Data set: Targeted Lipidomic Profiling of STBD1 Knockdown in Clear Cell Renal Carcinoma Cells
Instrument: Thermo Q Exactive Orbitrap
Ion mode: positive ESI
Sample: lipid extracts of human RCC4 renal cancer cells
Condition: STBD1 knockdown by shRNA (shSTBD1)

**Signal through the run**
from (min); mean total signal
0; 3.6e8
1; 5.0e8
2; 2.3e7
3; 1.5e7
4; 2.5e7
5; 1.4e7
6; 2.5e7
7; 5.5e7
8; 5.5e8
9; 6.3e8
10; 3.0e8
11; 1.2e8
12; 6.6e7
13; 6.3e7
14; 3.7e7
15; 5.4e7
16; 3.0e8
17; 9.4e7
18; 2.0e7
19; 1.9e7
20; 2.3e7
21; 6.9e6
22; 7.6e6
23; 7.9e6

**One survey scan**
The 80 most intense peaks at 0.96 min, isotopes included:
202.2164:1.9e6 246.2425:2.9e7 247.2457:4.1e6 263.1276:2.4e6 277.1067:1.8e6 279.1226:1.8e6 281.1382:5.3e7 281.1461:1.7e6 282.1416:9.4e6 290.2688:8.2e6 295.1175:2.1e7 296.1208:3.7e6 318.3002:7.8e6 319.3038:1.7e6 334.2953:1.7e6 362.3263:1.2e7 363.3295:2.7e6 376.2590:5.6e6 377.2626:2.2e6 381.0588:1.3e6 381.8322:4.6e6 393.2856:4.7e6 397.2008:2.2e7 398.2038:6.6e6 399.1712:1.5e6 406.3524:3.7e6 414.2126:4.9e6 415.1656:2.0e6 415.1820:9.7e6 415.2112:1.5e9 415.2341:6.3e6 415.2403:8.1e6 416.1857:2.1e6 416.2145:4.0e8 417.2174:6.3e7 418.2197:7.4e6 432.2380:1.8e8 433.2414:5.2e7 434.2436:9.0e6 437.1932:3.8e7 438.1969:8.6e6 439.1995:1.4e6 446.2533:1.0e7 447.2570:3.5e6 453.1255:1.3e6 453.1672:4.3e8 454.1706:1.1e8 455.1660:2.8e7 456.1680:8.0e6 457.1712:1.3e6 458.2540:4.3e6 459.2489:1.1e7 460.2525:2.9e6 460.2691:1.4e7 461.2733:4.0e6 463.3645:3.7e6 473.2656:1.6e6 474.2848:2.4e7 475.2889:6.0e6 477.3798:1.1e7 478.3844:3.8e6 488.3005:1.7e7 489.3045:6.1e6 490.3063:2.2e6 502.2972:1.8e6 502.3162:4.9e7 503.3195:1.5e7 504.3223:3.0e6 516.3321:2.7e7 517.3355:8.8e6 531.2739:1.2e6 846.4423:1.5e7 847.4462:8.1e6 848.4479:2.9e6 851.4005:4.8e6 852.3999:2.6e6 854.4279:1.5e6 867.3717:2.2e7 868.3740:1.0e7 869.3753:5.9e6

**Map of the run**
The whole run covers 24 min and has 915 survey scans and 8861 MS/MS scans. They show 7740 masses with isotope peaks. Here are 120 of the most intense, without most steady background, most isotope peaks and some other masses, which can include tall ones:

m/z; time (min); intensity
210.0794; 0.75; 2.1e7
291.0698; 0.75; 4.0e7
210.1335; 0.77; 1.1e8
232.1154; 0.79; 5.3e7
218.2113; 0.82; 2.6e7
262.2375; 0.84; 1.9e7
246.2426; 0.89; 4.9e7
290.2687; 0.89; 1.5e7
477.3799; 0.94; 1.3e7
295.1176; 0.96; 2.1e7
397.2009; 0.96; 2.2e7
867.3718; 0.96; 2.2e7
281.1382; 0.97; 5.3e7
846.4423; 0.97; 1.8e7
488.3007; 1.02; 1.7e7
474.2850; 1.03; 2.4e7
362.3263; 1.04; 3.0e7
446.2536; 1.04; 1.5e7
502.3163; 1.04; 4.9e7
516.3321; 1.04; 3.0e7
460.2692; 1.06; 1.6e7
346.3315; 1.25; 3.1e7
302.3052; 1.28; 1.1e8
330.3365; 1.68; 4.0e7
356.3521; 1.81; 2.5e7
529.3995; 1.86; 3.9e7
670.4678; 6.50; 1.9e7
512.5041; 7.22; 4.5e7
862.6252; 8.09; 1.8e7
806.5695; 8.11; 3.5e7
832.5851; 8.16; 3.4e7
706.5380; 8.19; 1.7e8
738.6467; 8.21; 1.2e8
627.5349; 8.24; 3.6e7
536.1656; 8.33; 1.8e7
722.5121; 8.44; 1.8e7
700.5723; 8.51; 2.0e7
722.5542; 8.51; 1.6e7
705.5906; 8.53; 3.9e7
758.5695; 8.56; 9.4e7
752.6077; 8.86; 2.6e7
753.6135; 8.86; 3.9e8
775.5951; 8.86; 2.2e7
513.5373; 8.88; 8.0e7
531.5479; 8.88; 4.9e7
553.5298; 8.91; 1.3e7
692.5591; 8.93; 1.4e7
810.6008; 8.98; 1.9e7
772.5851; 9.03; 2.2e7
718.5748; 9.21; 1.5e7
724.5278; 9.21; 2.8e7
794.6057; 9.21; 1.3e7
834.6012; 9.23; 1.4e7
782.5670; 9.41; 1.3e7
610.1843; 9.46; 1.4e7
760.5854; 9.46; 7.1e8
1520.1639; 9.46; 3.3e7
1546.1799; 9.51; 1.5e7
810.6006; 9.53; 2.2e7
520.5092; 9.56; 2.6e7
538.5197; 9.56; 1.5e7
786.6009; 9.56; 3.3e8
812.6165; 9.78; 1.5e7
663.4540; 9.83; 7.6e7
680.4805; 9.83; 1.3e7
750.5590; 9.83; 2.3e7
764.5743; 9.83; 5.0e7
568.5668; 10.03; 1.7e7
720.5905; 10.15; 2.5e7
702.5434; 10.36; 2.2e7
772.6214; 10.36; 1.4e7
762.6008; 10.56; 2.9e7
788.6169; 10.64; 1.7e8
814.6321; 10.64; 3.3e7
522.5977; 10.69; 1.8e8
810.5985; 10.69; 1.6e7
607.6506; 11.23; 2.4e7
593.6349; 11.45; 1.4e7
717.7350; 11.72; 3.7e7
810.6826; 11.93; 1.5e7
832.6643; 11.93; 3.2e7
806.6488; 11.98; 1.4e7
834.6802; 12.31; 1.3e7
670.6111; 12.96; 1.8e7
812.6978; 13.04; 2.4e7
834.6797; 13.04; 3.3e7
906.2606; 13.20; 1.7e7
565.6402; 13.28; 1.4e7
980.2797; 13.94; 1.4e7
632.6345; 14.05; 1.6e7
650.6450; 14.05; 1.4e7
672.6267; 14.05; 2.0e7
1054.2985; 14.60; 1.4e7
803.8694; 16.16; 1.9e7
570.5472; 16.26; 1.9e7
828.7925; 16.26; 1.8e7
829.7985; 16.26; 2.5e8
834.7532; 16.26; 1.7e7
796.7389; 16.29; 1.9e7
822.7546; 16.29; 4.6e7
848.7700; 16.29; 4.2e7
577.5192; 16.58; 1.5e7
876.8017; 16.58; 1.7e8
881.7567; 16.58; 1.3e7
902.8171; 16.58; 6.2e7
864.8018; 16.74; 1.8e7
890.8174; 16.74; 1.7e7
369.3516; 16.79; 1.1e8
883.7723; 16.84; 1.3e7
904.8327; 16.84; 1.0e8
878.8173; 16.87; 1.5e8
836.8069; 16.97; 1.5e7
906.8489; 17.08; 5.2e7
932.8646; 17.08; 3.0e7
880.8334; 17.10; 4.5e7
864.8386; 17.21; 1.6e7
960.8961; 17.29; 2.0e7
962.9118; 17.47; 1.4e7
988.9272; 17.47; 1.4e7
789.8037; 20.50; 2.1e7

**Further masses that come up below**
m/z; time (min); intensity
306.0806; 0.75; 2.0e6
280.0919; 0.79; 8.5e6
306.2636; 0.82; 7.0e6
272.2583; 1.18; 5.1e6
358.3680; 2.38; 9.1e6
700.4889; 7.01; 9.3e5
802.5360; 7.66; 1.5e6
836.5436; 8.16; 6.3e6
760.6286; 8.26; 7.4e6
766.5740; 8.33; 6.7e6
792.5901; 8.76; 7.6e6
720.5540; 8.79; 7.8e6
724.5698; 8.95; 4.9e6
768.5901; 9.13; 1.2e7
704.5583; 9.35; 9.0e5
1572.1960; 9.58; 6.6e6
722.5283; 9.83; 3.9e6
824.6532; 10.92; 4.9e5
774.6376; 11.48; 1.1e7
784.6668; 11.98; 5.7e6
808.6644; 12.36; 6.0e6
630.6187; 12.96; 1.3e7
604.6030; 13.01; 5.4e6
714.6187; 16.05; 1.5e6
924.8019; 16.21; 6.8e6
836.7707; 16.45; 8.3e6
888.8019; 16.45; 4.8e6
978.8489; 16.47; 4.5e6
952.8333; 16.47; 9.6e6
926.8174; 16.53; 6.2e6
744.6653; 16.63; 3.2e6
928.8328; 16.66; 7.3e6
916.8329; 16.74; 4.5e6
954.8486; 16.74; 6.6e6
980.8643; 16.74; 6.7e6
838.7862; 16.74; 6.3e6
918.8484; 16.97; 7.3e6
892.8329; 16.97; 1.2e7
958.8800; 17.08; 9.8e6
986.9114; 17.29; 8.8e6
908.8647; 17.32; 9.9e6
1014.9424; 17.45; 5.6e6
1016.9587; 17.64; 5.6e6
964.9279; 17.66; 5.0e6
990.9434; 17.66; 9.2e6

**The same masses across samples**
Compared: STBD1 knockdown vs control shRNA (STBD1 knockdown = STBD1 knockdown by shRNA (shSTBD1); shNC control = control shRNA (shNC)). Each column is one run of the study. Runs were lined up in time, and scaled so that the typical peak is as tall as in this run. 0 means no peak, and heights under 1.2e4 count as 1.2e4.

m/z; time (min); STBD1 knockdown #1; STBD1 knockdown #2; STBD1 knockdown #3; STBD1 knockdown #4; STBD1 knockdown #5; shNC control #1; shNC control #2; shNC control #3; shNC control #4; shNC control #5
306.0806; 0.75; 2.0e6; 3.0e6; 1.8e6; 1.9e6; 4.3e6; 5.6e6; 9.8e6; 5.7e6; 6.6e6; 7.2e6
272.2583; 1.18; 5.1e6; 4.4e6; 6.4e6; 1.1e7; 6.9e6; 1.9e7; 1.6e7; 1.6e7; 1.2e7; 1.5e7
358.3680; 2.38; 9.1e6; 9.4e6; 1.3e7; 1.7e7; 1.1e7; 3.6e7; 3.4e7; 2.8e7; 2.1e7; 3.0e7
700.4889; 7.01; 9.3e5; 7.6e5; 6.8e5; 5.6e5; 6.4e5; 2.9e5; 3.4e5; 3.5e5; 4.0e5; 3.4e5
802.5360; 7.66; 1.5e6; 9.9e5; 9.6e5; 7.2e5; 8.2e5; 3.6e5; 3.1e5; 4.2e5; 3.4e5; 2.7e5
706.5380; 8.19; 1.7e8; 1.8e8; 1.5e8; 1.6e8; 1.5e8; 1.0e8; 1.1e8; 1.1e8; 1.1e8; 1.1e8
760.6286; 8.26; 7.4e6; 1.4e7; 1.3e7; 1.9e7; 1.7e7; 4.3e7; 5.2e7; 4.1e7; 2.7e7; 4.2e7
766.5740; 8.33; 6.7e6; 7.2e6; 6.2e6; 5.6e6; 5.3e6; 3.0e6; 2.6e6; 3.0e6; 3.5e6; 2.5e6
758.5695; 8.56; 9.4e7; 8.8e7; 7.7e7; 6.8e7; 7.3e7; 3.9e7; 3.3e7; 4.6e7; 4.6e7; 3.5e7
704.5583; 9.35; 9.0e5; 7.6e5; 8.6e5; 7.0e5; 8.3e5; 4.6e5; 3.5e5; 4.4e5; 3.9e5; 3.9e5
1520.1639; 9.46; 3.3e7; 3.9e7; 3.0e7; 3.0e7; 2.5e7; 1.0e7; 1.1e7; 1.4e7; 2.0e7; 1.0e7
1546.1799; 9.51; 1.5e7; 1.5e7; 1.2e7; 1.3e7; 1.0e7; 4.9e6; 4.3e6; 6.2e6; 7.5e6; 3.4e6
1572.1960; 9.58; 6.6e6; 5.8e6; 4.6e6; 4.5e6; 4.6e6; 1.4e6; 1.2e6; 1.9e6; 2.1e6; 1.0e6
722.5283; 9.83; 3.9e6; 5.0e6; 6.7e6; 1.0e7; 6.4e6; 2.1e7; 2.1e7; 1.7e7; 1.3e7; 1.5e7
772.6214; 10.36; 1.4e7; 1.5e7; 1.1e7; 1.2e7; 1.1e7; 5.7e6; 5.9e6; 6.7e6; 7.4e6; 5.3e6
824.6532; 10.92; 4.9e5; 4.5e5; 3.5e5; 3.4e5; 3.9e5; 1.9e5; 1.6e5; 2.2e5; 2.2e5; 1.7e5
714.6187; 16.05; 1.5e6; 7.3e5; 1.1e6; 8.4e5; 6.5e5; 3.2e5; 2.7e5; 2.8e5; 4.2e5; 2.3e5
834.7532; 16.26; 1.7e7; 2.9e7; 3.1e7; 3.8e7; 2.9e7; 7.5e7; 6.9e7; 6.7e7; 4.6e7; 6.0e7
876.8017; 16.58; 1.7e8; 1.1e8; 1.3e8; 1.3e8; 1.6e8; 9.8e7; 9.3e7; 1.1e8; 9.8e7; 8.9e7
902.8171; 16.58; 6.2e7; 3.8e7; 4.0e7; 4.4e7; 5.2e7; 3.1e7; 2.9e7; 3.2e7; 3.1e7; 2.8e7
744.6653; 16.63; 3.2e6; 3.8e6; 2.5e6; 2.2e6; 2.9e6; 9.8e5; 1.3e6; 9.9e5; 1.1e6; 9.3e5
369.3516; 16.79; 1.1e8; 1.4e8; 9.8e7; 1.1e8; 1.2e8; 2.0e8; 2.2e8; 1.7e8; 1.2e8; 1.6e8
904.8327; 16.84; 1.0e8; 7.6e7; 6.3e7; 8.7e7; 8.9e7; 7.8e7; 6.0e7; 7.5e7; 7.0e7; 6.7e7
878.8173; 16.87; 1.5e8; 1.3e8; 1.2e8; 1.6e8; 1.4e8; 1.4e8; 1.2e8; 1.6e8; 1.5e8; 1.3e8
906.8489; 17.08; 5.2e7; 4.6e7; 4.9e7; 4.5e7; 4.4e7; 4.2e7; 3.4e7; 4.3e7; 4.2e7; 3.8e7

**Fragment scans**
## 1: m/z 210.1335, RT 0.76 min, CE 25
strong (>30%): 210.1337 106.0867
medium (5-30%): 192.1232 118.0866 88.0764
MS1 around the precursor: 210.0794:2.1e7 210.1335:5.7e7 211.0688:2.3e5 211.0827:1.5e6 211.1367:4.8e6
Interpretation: [M+H]+ of C8H19NO5; best candidate, uncertain: bis-tris, OCCN(CCO)C(CO)(CO)CO. Estimated probability 0.66.
Candidates for C8H19NO5 [M+H]+, with the chance of each:
- bis-tris, OCCN(CCO)C(CO)(CO)CO: 66%
- none of these: 34%
Fragment ions:
- m/z 210.1337 C8H20NO5+ precursor
- m/z 192.1232 C8H18NO4+ (H2O lost)
- m/z 118.0866 C5H12NO2+ (C3H8O3 lost)
- m/z 106.0867 C4H12NO2+
- m/z 88.0764 C4H10NO+

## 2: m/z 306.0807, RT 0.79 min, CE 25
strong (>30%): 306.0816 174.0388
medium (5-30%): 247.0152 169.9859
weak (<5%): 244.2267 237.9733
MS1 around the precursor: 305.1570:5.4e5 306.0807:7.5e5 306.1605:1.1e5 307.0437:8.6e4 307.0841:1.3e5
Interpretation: Tentatively Guanosine, Nc1nc2c(ncn2C2OC(CO)C(O)C2O)c(=O)[nH]1 or a related isomer (C10H13N5O5, [M+Na]+). Estimated probability 0.52.
Candidates for C10H13N5O5 [M+Na]+, with the chance of each:
- Guanosine, Nc1nc2c(ncn2C2OC(CO)C(O)C2O)c(=O)[nH]1: 28%
- none of these: 72%

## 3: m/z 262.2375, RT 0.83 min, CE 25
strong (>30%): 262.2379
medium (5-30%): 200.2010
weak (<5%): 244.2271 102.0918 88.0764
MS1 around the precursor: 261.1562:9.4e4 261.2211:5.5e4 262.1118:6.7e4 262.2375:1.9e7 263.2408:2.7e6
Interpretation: [M+H]+ of C14H31NO3; best candidate, uncertain: 2-[2-(2-hydroxyethoxy)ethyl-octylamino]ethanol, CCCCCCCCN(CCO)CCOCCO. Estimated probability 0.69.
Candidates for C14H31NO3 [M+H]+, with the chance of each:
- 2-[2-(2-hydroxyethoxy)ethyl-octylamino]ethanol, CCCCCCCCN(CCO)CCOCCO: 69%
- none of these: 31%
Fragment ions:
- m/z 262.2379 C14H32NO3+ precursor
- m/z 200.2010 C12H26NO+ (C2H6O2 lost)
- m/z 102.0918 C5H12NO+
- m/z 88.0764 C4H10NO+

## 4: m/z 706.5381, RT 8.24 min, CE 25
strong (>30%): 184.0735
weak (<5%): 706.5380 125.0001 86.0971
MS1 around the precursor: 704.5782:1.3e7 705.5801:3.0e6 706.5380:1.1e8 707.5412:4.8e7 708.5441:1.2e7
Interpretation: Lipid PC 30:0 (C38H76NO8P, [M+H]+); chains and positions are not fixed. Estimated probability 0.93.
Fragment ions:
- m/z 706.5380 C38H77NO8P+ precursor
- m/z 184.0735 C5H15NO4P+
- m/z 86.0971 C5H12N+

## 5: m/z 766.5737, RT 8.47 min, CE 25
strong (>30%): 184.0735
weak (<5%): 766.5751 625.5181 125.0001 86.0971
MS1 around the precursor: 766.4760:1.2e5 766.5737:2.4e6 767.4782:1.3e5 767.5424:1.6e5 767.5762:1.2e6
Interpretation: [M+H]+ of PC O-36:5, C44H80NO7P (rule-based lipid annotation).
Fragment ions:
- m/z 766.5751 C44H81NO7P+ precursor
- m/z 184.0735 C5H15NO4P+
- m/z 86.0971 C5H12N+

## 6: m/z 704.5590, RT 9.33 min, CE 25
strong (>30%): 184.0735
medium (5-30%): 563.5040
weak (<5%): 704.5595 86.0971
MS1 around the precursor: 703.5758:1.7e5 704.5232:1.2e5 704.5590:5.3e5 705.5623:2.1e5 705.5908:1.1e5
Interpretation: Lipid PC O-31:1 (C39H78NO7P, [M+H]+); chains and positions are not fixed. Estimated probability 0.99.
Fragment ions:
- m/z 704.5595 C39H79NO7P+ precursor
- m/z 184.0735 C5H15NO4P+

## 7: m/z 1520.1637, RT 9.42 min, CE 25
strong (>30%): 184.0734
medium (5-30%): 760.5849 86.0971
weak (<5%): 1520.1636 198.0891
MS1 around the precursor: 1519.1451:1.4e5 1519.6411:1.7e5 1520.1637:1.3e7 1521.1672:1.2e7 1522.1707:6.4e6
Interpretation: Probably PC 34:1, C42H82NO8P, as [2M+H]+. This ion alone may not settle the call. Estimated probability 0.87.
Fragment ions:
- m/z 1520.1636 C84H165N2O16P2+ precursor
- m/z 184.0734 C5H15NO4P+
- m/z 86.0971 C5H12N+

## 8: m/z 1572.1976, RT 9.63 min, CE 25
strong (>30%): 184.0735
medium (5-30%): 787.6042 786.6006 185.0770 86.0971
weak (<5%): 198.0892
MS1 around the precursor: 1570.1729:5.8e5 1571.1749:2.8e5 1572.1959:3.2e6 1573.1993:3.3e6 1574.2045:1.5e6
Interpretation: Probably PC 36:2, C44H84NO8P, as [2M+H]+. This ion alone may not settle the call. Estimated probability 0.88.
Fragment ions:
- m/z 184.0735 C5H15NO4P+
- m/z 86.0971 C5H12N+

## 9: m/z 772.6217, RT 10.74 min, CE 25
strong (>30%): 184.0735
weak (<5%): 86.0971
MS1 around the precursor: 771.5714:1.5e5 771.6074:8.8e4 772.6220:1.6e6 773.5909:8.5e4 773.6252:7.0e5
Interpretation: Lipid PC O-36:2 (C44H86NO7P, [M+H]+); chains and positions are not fixed. Estimated probability 0.97.
Fragment ions:
- m/z 184.0735 C5H15NO4P+
- m/z 86.0971 C5H12N+

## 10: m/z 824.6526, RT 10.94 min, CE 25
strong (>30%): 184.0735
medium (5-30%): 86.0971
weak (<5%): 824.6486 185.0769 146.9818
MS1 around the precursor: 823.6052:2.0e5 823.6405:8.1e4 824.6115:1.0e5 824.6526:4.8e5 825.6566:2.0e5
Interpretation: Lipid PC O-40:4 (C48H90NO7P, [M+H]+); chains and positions are not fixed. Estimated probability 0.93.
Fragment ions:
- m/z 824.6486 C48H91NO7P+ precursor
- m/z 184.0735 C5H15NO4P+
- m/z 86.0971 C5H12N+

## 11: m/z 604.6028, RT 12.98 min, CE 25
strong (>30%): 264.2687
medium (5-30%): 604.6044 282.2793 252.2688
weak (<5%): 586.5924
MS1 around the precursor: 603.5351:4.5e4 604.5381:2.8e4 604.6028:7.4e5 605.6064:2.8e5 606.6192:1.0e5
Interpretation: [M+H-H2O]+ of Cer 18:1;O2/22:0, C40H79NO3 (rule-based lipid annotation). Double-bond positions are not determined.

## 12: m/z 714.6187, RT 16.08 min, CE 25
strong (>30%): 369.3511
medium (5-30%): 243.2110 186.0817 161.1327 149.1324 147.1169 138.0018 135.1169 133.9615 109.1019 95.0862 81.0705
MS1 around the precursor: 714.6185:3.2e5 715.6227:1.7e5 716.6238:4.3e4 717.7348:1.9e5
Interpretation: Probably CE 22:6, C49H76O2, as [M+NH4]+.

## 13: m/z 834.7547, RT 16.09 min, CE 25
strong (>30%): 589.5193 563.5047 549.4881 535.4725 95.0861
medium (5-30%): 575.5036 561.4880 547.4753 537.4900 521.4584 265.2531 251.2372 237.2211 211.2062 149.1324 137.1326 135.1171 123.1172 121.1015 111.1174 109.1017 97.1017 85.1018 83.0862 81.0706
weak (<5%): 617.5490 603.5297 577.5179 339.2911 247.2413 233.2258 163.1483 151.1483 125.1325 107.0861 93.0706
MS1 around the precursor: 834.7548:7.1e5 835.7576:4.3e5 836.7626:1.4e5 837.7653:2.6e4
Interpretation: [M+NH4]+ of TG 49:2, C52H96O6 (rule-based lipid annotation). Sum composition; the individual chains are not resolved.
Fragment ions:
- m/z 563.5047 C36H67O4+
- m/z 547.4753 C35H63O4+
- m/z 537.4900 C34H65O4+
- m/z 521.4584 C33H61O4+
- m/z 265.2531 C18H33O+
- m/z 251.2372 C17H31O+
- m/z 211.2062 C14H27O+
- m/z 149.1324 C11H17+
- m/z 137.1326 C10H17+
- m/z 135.1171 C10H15+
- m/z 123.1172 C9H15+
- m/z 121.1015 C9H13+
- m/z 111.1174 C8H15+
- m/z 109.1017 C8H13+
- m/z 97.1017 C7H13+
- m/z 95.0861 C7H11+
- m/z 85.1018 C6H13+
- m/z 83.0862 C6H11+
- m/z 81.0706 C6H9+

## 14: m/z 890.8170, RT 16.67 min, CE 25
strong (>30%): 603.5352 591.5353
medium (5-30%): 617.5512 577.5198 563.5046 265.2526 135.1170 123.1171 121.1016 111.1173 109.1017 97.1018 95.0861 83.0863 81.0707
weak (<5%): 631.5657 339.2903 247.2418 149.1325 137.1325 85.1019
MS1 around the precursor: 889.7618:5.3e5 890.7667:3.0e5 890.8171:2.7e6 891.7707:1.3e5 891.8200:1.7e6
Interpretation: triacylglycerol; TG 53:2; C56H104O6; [M+NH4]+.
Fragment ions:
- m/z 563.5046 C36H67O4+
- m/z 135.1170 C10H15+
- m/z 123.1171 C9H15+
- m/z 121.1016 C9H13+
- m/z 111.1173 C8H15+
- m/z 109.1017 C8H13+
- m/z 97.1018 C7H13+
- m/z 95.0861 C7H11+
- m/z 83.0863 C6H11+
- m/z 81.0707 C6H9+

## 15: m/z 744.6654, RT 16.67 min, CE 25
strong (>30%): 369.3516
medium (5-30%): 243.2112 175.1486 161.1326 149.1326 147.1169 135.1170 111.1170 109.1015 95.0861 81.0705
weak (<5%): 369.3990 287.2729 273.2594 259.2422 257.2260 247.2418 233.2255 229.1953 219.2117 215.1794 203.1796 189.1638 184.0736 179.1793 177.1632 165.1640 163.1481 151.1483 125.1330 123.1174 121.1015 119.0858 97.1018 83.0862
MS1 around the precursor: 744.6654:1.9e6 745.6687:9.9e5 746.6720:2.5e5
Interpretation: [M+NH4]+ of CE 24:5, C51H82O2 (rule-based lipid annotation).
Fragment ions:
- m/z 243.2112 C18H27+
- m/z 203.1796 C15H23+
- m/z 189.1638 C14H21+
- m/z 175.1486 C13H19+
- m/z 161.1326 C12H17+
- m/z 149.1326 C11H17+
- m/z 147.1169 C11H15+
- m/z 135.1170 C10H15+
- m/z 123.1174 C9H15+
- m/z 121.1015 C9H13+
- m/z 111.1170 C8H15+
- m/z 109.1015 C8H13+
- m/z 97.1018 C7H13+
- m/z 95.0861 C7H11+
- m/z 81.0705 C6H9+

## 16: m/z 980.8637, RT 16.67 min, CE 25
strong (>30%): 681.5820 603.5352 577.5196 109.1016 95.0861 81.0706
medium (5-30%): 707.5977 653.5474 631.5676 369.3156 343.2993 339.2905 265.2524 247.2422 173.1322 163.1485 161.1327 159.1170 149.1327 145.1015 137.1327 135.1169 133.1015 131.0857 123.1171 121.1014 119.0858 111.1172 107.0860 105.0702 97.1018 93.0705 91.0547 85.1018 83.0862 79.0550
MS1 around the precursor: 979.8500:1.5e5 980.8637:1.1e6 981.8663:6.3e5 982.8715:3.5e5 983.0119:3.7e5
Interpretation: triacylglycerol; TG 60:6; C63H110O6; [M+NH4]+.
Fragment ions:
- m/z 631.5676 C41H75O4+
- m/z 339.2905 C21H39O3+
- m/z 247.2422 C18H31+
- m/z 163.1485 C12H19+
- m/z 161.1327 C12H17+
- m/z 159.1170 C12H15+
- m/z 149.1327 C11H17+
- m/z 145.1015 C11H13+
- m/z 137.1327 C10H17+
- m/z 135.1169 C10H15+
- m/z 133.1015 C10H13+
- m/z 131.0857 C10H11+
- m/z 123.1171 C9H15+
- m/z 121.1014 C9H13+
- m/z 119.0858 C9H11+
- m/z 111.1172 C8H15+
- m/z 109.1016 C8H13+
- m/z 107.0860 C8H11+
- m/z 105.0702 C8H9+
- m/z 97.1018 C7H13+
- m/z 95.0861 C7H11+
- m/z 93.0705 C7H9+
- m/z 91.0547 C7H7+
- m/z 85.1018 C6H13+
- m/z 83.0862 C6H11+
- m/z 81.0706 C6H9+
- m/z 79.0550 C6H7+

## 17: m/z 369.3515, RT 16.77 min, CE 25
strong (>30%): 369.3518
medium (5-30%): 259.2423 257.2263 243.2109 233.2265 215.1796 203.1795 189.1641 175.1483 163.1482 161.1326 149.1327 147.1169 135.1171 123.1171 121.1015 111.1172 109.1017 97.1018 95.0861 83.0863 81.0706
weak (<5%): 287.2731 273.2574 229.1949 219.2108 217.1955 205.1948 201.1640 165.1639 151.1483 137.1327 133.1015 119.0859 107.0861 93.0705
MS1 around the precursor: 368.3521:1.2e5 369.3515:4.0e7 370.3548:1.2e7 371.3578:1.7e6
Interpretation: Tentatively 5-beta-cholestan-3-beta,6-beta-diol, CC(C)CCCC(C)C1CCC2C3CC(O)C4CC(O)CCC4(C)C3CCC12C or a related isomer (C27H48O2, [M+H-2H2O]+). Estimated probability 0.68. Likely class: Steroids and steroid derivatives.
Fragment ions:
- m/z 369.3518 C27H45+ precursor
- m/z 233.2265 C17H29+
- m/z 217.1955 C16H25+
- m/z 215.1796 C16H23+
- m/z 203.1795 C15H23+
- m/z 201.1640 C15H21+
- m/z 189.1641 C14H21+
- m/z 175.1483 C13H19+
- m/z 165.1639 C12H21+
- m/z 163.1482 C12H19+
- m/z 161.1326 C12H17+
- m/z 151.1483 C11H19+
- m/z 149.1327 C11H17+
- m/z 147.1169 C11H15+
- m/z 137.1327 C10H17+
- m/z 135.1171 C10H15+
- m/z 133.1015 C10H13+
- m/z 123.1171 C9H15+
- m/z 121.1015 C9H13+
- m/z 119.0859 C9H11+
- m/z 111.1172 C8H15+
- m/z 109.1017 C8H13+
- m/z 107.0861 C8H11+
- m/z 97.1018 C7H13+
- m/z 95.0861 C7H11+
- m/z 93.0705 C7H9+
- m/z 83.0863 C6H11+
- m/z 81.0706 C6H9+

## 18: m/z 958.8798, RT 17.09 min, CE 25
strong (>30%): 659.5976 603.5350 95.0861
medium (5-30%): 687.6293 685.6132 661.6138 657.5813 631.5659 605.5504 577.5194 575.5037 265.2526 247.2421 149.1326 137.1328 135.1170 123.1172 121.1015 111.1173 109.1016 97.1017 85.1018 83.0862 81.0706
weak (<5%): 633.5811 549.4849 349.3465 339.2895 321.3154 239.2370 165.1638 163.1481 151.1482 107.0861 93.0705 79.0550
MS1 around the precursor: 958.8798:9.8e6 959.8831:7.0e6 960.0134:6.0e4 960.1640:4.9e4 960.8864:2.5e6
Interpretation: Level 3: TG 58:3 | C61H112O6 | [M+NH4]+. Only the total of carbons and double bonds is known.
Fragment ions:
- m/z 149.1326 C11H17+
- m/z 137.1328 C10H17+
- m/z 135.1170 C10H15+
- m/z 123.1172 C9H15+
- m/z 121.1015 C9H13+
- m/z 111.1173 C8H15+
- m/z 109.1016 C8H13+
- m/z 107.0861 C8H11+
- m/z 97.1017 C7H13+
- m/z 95.0861 C7H11+
- m/z 93.0705 C7H9+
- m/z 85.1018 C6H13+
- m/z 83.0862 C6H11+
- m/z 81.0706 C6H9+

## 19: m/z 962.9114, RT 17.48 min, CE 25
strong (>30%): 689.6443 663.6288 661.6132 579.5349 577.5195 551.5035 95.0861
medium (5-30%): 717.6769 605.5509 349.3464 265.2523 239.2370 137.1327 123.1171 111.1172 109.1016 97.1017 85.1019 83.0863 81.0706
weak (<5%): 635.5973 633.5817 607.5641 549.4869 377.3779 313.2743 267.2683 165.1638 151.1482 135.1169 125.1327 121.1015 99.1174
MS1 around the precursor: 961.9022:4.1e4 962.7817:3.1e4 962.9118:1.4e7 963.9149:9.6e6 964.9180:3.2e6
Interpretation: triacylglycerol; TG 58:1; C61H116O6; [M+NH4]+.
Fragment ions:
- m/z 717.6769 C47H89O4+
- m/z 137.1327 C10H17+
- m/z 123.1171 C9H15+
- m/z 111.1172 C8H15+
- m/z 109.1016 C8H13+
- m/z 97.1017 C7H13+
- m/z 95.0861 C7H11+
- m/z 85.1019 C6H13+
- m/z 83.0863 C6H11+
- m/z 81.0706 C6H9+

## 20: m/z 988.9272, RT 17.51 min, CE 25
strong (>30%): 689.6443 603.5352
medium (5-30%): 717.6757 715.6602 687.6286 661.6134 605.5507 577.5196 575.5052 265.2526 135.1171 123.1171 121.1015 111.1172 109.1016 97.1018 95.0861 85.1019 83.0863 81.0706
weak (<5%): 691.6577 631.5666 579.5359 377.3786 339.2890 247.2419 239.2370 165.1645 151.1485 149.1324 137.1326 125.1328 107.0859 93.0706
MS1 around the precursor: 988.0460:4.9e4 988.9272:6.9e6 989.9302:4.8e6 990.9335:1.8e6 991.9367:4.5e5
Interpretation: Level 3: TG 60:2 | C63H118O6 | [M+NH4]+.
Fragment ions:
- m/z 575.5052 C37H67O4+
- m/z 149.1324 C11H17+
- m/z 137.1326 C10H17+
- m/z 135.1171 C10H15+
- m/z 123.1171 C9H15+
- m/z 121.1015 C9H13+
- m/z 111.1172 C8H15+
- m/z 109.1016 C8H13+
- m/z 97.1018 C7H13+
- m/z 95.0861 C7H11+
- m/z 85.1019 C6H13+
- m/z 83.0863 C6H11+
- m/z 81.0706 C6H9+

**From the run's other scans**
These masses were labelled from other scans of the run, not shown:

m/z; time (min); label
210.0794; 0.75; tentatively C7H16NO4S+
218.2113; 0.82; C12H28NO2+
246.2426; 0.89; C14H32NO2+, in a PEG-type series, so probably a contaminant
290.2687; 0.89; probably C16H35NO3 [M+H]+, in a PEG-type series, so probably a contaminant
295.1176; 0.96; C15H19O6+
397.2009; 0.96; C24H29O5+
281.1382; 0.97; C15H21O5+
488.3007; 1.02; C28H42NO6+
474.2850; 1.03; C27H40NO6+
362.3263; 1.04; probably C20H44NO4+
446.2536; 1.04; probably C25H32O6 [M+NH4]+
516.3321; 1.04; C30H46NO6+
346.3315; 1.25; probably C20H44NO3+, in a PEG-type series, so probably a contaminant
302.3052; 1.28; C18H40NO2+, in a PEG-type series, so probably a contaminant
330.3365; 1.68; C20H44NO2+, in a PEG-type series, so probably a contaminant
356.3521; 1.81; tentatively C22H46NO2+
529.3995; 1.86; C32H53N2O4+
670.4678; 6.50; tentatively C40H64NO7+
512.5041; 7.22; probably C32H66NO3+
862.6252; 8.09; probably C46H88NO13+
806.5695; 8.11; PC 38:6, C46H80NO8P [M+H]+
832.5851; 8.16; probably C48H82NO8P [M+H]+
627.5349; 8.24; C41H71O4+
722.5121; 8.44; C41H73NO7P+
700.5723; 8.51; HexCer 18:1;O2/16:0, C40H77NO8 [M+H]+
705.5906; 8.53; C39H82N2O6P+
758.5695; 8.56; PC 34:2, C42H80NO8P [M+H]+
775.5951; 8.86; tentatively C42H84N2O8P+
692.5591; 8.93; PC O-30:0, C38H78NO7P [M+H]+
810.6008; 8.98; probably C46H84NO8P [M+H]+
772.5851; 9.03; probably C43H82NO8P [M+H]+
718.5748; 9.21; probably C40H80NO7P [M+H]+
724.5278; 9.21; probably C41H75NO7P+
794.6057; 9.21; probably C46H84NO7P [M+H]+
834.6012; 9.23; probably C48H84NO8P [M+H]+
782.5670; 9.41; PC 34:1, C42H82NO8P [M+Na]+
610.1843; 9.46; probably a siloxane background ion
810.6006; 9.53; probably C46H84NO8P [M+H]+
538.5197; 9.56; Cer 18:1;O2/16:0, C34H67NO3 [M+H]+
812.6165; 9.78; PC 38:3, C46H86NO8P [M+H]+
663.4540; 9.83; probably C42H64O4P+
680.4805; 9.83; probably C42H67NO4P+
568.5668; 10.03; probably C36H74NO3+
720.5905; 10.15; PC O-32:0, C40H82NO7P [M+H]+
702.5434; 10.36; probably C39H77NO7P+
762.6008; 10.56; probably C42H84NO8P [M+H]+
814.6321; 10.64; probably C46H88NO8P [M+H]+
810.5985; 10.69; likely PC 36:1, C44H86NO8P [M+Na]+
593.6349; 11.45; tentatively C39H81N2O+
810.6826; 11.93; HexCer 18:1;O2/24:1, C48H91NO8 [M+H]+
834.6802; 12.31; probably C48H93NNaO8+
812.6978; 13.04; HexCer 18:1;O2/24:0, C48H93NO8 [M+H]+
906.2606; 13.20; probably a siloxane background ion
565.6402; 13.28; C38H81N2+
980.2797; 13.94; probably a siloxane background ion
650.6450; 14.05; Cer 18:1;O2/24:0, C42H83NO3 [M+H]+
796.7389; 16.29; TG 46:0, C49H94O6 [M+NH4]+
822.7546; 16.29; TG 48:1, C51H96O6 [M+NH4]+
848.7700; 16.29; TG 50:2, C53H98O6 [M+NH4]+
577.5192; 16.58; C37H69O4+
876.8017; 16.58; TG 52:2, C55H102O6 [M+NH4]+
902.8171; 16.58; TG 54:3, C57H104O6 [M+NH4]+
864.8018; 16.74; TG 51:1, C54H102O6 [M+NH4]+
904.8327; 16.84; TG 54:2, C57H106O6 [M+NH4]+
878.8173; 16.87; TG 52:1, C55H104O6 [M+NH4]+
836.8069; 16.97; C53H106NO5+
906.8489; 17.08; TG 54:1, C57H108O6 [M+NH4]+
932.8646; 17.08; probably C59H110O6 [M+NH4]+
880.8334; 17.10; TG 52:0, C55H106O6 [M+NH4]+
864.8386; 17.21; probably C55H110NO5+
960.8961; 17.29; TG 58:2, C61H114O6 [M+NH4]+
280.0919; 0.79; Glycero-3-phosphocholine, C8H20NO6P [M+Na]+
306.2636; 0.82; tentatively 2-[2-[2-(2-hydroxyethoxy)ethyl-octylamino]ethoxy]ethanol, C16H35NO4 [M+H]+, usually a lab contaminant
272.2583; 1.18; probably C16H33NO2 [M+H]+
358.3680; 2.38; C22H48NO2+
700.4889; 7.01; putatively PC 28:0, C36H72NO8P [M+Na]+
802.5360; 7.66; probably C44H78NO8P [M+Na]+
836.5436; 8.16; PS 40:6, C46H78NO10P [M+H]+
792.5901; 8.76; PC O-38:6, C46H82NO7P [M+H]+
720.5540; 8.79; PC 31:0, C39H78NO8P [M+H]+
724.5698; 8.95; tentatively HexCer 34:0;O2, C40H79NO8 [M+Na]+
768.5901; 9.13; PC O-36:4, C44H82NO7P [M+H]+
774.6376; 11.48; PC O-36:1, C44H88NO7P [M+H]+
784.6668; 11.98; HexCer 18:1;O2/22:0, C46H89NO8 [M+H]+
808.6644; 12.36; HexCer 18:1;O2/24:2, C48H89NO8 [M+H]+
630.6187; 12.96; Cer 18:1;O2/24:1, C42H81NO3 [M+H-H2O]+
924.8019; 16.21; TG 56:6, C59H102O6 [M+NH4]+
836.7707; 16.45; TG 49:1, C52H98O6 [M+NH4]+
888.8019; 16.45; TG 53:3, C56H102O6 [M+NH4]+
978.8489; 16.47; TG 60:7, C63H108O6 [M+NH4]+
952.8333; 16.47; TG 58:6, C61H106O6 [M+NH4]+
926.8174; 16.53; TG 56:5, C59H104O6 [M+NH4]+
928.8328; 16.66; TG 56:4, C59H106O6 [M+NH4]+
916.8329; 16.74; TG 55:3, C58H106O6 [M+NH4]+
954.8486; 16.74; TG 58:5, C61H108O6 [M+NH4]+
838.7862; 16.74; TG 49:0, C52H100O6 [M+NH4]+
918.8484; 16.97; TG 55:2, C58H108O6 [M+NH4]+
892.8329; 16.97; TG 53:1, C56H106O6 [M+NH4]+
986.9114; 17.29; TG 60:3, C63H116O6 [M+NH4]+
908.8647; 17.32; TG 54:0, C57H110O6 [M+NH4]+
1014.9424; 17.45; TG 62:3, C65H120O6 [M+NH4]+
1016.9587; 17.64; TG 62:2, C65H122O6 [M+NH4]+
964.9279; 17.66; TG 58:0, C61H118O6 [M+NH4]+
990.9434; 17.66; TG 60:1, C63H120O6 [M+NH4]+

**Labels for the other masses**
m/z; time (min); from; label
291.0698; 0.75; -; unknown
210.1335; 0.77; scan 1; tentatively bis-tris, C8H19NO5 [M+H]+, usually a lab contaminant
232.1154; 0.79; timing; probably [M+Na]+ of the molecule that gives 210.1335 (tentatively bis-tris), usually a lab contaminant
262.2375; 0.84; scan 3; tentatively 2-[2-(2-hydroxyethoxy)ethyl-octylamino]ethanol, C14H31NO3 [M+H]+, usually a lab contaminant
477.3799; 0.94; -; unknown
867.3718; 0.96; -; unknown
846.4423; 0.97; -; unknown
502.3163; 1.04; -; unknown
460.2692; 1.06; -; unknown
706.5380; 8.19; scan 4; PC 30:0, C38H76NO8P [M+H]+
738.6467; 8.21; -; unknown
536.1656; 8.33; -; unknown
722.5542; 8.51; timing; probably [M+Na]+ of the molecule that gives 700.5723 (HexCer 18:1;O2/16:0)
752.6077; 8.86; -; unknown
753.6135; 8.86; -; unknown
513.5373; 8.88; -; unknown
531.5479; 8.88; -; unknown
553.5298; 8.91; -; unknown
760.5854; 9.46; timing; probably [M+H]+ of the molecule that gives 782.5670 (PC 34:1)
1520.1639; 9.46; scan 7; likely PC 34:1, C42H82NO8P [2M+H]+
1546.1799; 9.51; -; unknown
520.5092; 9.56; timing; probably [M+H-H2O]+ of the molecule that gives 538.5197 (Cer 18:1;O2/16:0)
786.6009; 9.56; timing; probably [M+H]+ of the molecule that gives 1572.1960 (likely PC 36:2)
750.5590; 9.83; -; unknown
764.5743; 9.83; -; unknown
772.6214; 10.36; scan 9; PC O-36:2, C44H86NO7P [M+H]+
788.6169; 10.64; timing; probably [M+H]+ of the molecule that gives 810.5985 (likely PC 36:1)
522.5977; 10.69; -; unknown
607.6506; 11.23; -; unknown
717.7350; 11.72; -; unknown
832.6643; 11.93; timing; probably [M+Na]+ of the molecule that gives 810.6826 (HexCer 18:1;O2/24:1)
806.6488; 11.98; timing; probably [M+Na]+ of the molecule that gives 784.6668 (HexCer 18:1;O2/22:0)
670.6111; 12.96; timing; probably [M+Na]+ of the molecule that gives 630.6187 (Cer 18:1;O2/24:1)
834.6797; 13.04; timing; probably [M+Na]+ of the molecule that gives 812.6978 (HexCer 18:1;O2/24:0)
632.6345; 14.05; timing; probably [M+H-H2O]+ of the molecule that gives 650.6450 (Cer 18:1;O2/24:0)
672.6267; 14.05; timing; probably [M+Na]+ of the molecule that gives 650.6450 (Cer 18:1;O2/24:0)
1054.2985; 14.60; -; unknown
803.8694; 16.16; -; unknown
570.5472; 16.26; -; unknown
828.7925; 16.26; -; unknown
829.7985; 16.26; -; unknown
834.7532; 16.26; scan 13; TG 49:2, C52H96O6 [M+NH4]+
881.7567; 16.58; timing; probably [M+Na]+ of the molecule that gives 876.8017 (TG 52:2)
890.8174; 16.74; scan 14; TG 53:2, C56H104O6 [M+NH4]+
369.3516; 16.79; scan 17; tentatively 5-beta-cholestan-3-beta,6-beta-diol or an isomer, C27H48O2 [M+H-2H2O]+
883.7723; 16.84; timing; probably [M+Na]+ of the molecule that gives 878.8173 (TG 52:1)
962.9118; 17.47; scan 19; TG 58:1, C61H116O6 [M+NH4]+
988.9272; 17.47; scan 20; TG 60:2, C63H118O6 [M+NH4]+
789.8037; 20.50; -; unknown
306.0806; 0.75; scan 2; tentatively Guanosine or an isomer, C10H13N5O5 [M+Na]+
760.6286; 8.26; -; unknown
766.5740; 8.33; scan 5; PC O-36:5, C44H80NO7P [M+H]+
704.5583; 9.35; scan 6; PC O-31:1, C39H78NO7P [M+H]+
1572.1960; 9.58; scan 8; likely PC 36:2, C44H84NO8P [2M+H]+
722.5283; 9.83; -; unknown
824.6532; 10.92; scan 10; PC O-40:4, C48H90NO7P [M+H]+
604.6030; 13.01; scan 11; Cer 18:1;O2/22:0, C40H79NO3 [M+H-H2O]+
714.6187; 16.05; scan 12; likely CE 22:6, C49H76O2 [M+NH4]+
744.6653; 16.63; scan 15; CE 24:5, C51H82O2 [M+NH4]+
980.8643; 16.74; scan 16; TG 60:6, C63H110O6 [M+NH4]+
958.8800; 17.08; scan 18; TG 58:3, C61H112O6 [M+NH4]+

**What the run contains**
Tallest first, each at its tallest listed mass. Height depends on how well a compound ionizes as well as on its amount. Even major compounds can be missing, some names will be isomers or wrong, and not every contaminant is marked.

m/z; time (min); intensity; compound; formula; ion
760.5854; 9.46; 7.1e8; PC 34:1; C42H82NO8P; probably [M+H]+
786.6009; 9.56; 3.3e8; likely PC 36:2; C44H84NO8P; probably [M+H]+
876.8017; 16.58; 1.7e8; TG 52:2; C55H102O6; [M+NH4]+
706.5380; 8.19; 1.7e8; PC 30:0; C38H76NO8P; [M+H]+
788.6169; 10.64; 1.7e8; likely PC 36:1; C44H86NO8P; probably [M+H]+
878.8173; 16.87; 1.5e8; TG 52:1; C55H104O6; [M+NH4]+
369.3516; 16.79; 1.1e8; tentatively 5-beta-cholestan-3-beta,6-beta-diol or an isomer; C27H48O2; [M+H-2H2O]+
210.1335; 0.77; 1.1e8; tentatively bis-tris, usually a lab contaminant; C8H19NO5; [M+H]+
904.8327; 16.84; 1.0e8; TG 54:2; C57H106O6; [M+NH4]+
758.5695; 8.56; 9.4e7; PC 34:2; C42H80NO8P; [M+H]+
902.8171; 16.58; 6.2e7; TG 54:3; C57H104O6; [M+NH4]+
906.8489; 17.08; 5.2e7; TG 54:1; C57H108O6; [M+NH4]+
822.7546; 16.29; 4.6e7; TG 48:1; C51H96O6; [M+NH4]+
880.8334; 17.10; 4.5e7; TG 52:0; C55H106O6; [M+NH4]+
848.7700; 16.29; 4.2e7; TG 50:2; C53H98O6; [M+NH4]+
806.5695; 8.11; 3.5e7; PC 38:6; C46H80NO8P; [M+H]+
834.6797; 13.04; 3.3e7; HexCer 18:1;O2/24:0; C48H93NO8; probably [M+Na]+
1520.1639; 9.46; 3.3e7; likely PC 34:1; C42H82NO8P; [2M+H]+
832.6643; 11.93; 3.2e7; HexCer 18:1;O2/24:1; C48H91NO8; probably [M+Na]+
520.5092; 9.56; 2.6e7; Cer 18:1;O2/16:0; C34H67NO3; probably [M+H-H2O]+
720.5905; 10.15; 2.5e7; PC O-32:0; C40H82NO7P; [M+H]+
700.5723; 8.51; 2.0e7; HexCer 18:1;O2/16:0; C40H77NO8; [M+H]+
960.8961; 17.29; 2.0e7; TG 58:2; C61H114O6; [M+NH4]+
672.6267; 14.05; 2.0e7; Cer 18:1;O2/24:0; C42H83NO3; probably [M+Na]+
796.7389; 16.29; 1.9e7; TG 46:0; C49H94O6; [M+NH4]+
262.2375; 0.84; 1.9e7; tentatively 2-[2-(2-hydroxyethoxy)ethyl-octylamino]ethanol, usually a lab contaminant; C14H31NO3; [M+H]+
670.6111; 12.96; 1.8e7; Cer 18:1;O2/24:1; C42H81NO3; probably [M+Na]+
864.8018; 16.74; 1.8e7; TG 51:1; C54H102O6; [M+NH4]+
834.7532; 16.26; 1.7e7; TG 49:2; C52H96O6; [M+NH4]+
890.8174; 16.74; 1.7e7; TG 53:2; C56H104O6; [M+NH4]+
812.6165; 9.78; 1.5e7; PC 38:3; C46H86NO8P; [M+H]+
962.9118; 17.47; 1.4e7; TG 58:1; C61H116O6; [M+NH4]+
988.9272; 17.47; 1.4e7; TG 60:2; C63H118O6; [M+NH4]+
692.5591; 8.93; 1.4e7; PC O-30:0; C38H78NO7P; [M+H]+
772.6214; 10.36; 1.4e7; PC O-36:2; C44H86NO7P; [M+H]+
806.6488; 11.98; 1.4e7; HexCer 18:1;O2/22:0; C46H89NO8; probably [M+Na]+
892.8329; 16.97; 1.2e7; TG 53:1; C56H106O6; [M+NH4]+
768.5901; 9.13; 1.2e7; PC O-36:4; C44H82NO7P; [M+H]+
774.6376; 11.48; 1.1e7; PC O-36:1; C44H88NO7P; [M+H]+
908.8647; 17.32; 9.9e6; TG 54:0; C57H110O6; [M+NH4]+
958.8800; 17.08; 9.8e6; TG 58:3; C61H112O6; [M+NH4]+
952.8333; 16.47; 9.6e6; TG 58:6; C61H106O6; [M+NH4]+
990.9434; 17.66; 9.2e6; TG 60:1; C63H120O6; [M+NH4]+
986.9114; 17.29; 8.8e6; TG 60:3; C63H116O6; [M+NH4]+
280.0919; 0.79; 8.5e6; Glycero-3-phosphocholine; C8H20NO6P; [M+Na]+
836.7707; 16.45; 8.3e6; TG 49:1; C52H98O6; [M+NH4]+
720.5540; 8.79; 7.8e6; PC 31:0; C39H78NO8P; [M+H]+
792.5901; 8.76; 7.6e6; PC O-38:6; C46H82NO7P; [M+H]+
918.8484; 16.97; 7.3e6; TG 55:2; C58H108O6; [M+NH4]+
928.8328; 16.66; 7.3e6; TG 56:4; C59H106O6; [M+NH4]+
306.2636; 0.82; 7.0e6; tentatively 2-[2-[2-(2-hydroxyethoxy)ethyl-octylamino]ethoxy]ethanol, usually a lab contaminant; C16H35NO4; [M+H]+
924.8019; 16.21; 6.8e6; TG 56:6; C59H102O6; [M+NH4]+
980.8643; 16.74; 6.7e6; TG 60:6; C63H110O6; [M+NH4]+
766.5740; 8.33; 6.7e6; PC O-36:5; C44H80NO7P; [M+H]+
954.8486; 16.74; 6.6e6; TG 58:5; C61H108O6; [M+NH4]+
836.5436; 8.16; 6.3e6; PS 40:6; C46H78NO10P; [M+H]+
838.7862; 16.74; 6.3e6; TG 49:0; C52H100O6; [M+NH4]+
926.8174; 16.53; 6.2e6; TG 56:5; C59H104O6; [M+NH4]+
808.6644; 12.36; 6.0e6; HexCer 18:1;O2/24:2; C48H89NO8; [M+H]+
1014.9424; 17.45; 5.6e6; TG 62:3; C65H120O6; [M+NH4]+
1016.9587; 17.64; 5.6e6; TG 62:2; C65H122O6; [M+NH4]+
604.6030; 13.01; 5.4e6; Cer 18:1;O2/22:0; C40H79NO3; [M+H-H2O]+
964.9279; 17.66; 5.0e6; TG 58:0; C61H118O6; [M+NH4]+
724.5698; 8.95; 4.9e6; tentatively HexCer 34:0;O2; C40H79NO8; [M+Na]+
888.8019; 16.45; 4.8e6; TG 53:3; C56H102O6; [M+NH4]+
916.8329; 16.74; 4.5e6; TG 55:3; C58H106O6; [M+NH4]+
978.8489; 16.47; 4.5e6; TG 60:7; C63H108O6; [M+NH4]+

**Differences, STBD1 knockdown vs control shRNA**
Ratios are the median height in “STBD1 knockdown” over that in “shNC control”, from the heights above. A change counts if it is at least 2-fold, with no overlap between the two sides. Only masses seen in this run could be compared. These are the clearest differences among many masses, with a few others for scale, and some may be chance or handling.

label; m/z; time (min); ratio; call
likely PC 36:2, C44H84NO8P [2M+H]+; 1572.1960; 9.58; 3.3; up in STBD1 knockdown
likely CE 22:6, C49H76O2 [M+NH4]+; 714.6187; 16.05; 3; up in STBD1 knockdown
CE 24:5, C51H82O2 [M+NH4]+; 744.6653; 16.63; 2.9; up in STBD1 knockdown
probably C44H78NO8P [M+Na]+; 802.5360; 7.66; 2.8; up in STBD1 knockdown
likely PC 34:1, C42H82NO8P [2M+H]+; 1520.1639; 9.46; 2.7; up in STBD1 knockdown
unknown; 1546.1799; 9.51; 2.7; up in STBD1 knockdown
PC O-31:1, C39H78NO7P [M+H]+; 704.5583; 9.35; 2.1; up in STBD1 knockdown
PC O-36:5, C44H80NO7P [M+H]+; 766.5740; 8.33; 2.1; up in STBD1 knockdown
PC O-40:4, C48H90NO7P [M+H]+; 824.6532; 10.92; 2.1; up in STBD1 knockdown
PC O-36:2, C44H86NO7P [M+H]+; 772.6214; 10.36; 2.03; up in STBD1 knockdown
putatively PC 28:0, C36H72NO8P [M+Na]+; 700.4889; 7.01; 2; up in STBD1 knockdown
PC 34:2, C42H80NO8P [M+H]+; 758.5695; 8.56; 1.97; no clear difference
PC 30:0, C38H76NO8P [M+H]+; 706.5380; 8.19; 1.45; no clear difference
TG 54:3, C57H104O6 [M+NH4]+; 902.8171; 16.58; 1.4; no clear difference
TG 52:2, C55H102O6 [M+NH4]+; 876.8017; 16.58; 1.3; no clear difference
TG 54:2, C57H106O6 [M+NH4]+; 904.8327; 16.84; 1.2; no clear difference
TG 54:1, C57H108O6 [M+NH4]+; 906.8489; 17.08; 1.1; no clear difference
TG 52:1, C55H104O6 [M+NH4]+; 878.8173; 16.87; 1; no clear difference
tentatively 5-beta-cholestan-3-beta,6-beta-diol or an isomer, C27H48O2 [M+H-2H2O]+; 369.3516; 16.79; 0.65; no clear difference
TG 49:2, C52H96O6 [M+NH4]+; 834.7532; 16.26; 0.43; down in STBD1 knockdown
probably C16H33NO2 [M+H]+; 272.2583; 1.18; 0.4; down in STBD1 knockdown
unknown; 722.5283; 9.83; 0.38; down in STBD1 knockdown
C22H48NO2+; 358.3680; 2.38; 0.37; down in STBD1 knockdown
unknown; 760.6286; 8.26; 0.33; down in STBD1 knockdown
tentatively Guanosine or an isomer, C10H13N5O5 [M+Na]+; 306.0806; 0.75; 0.3; down in STBD1 knockdown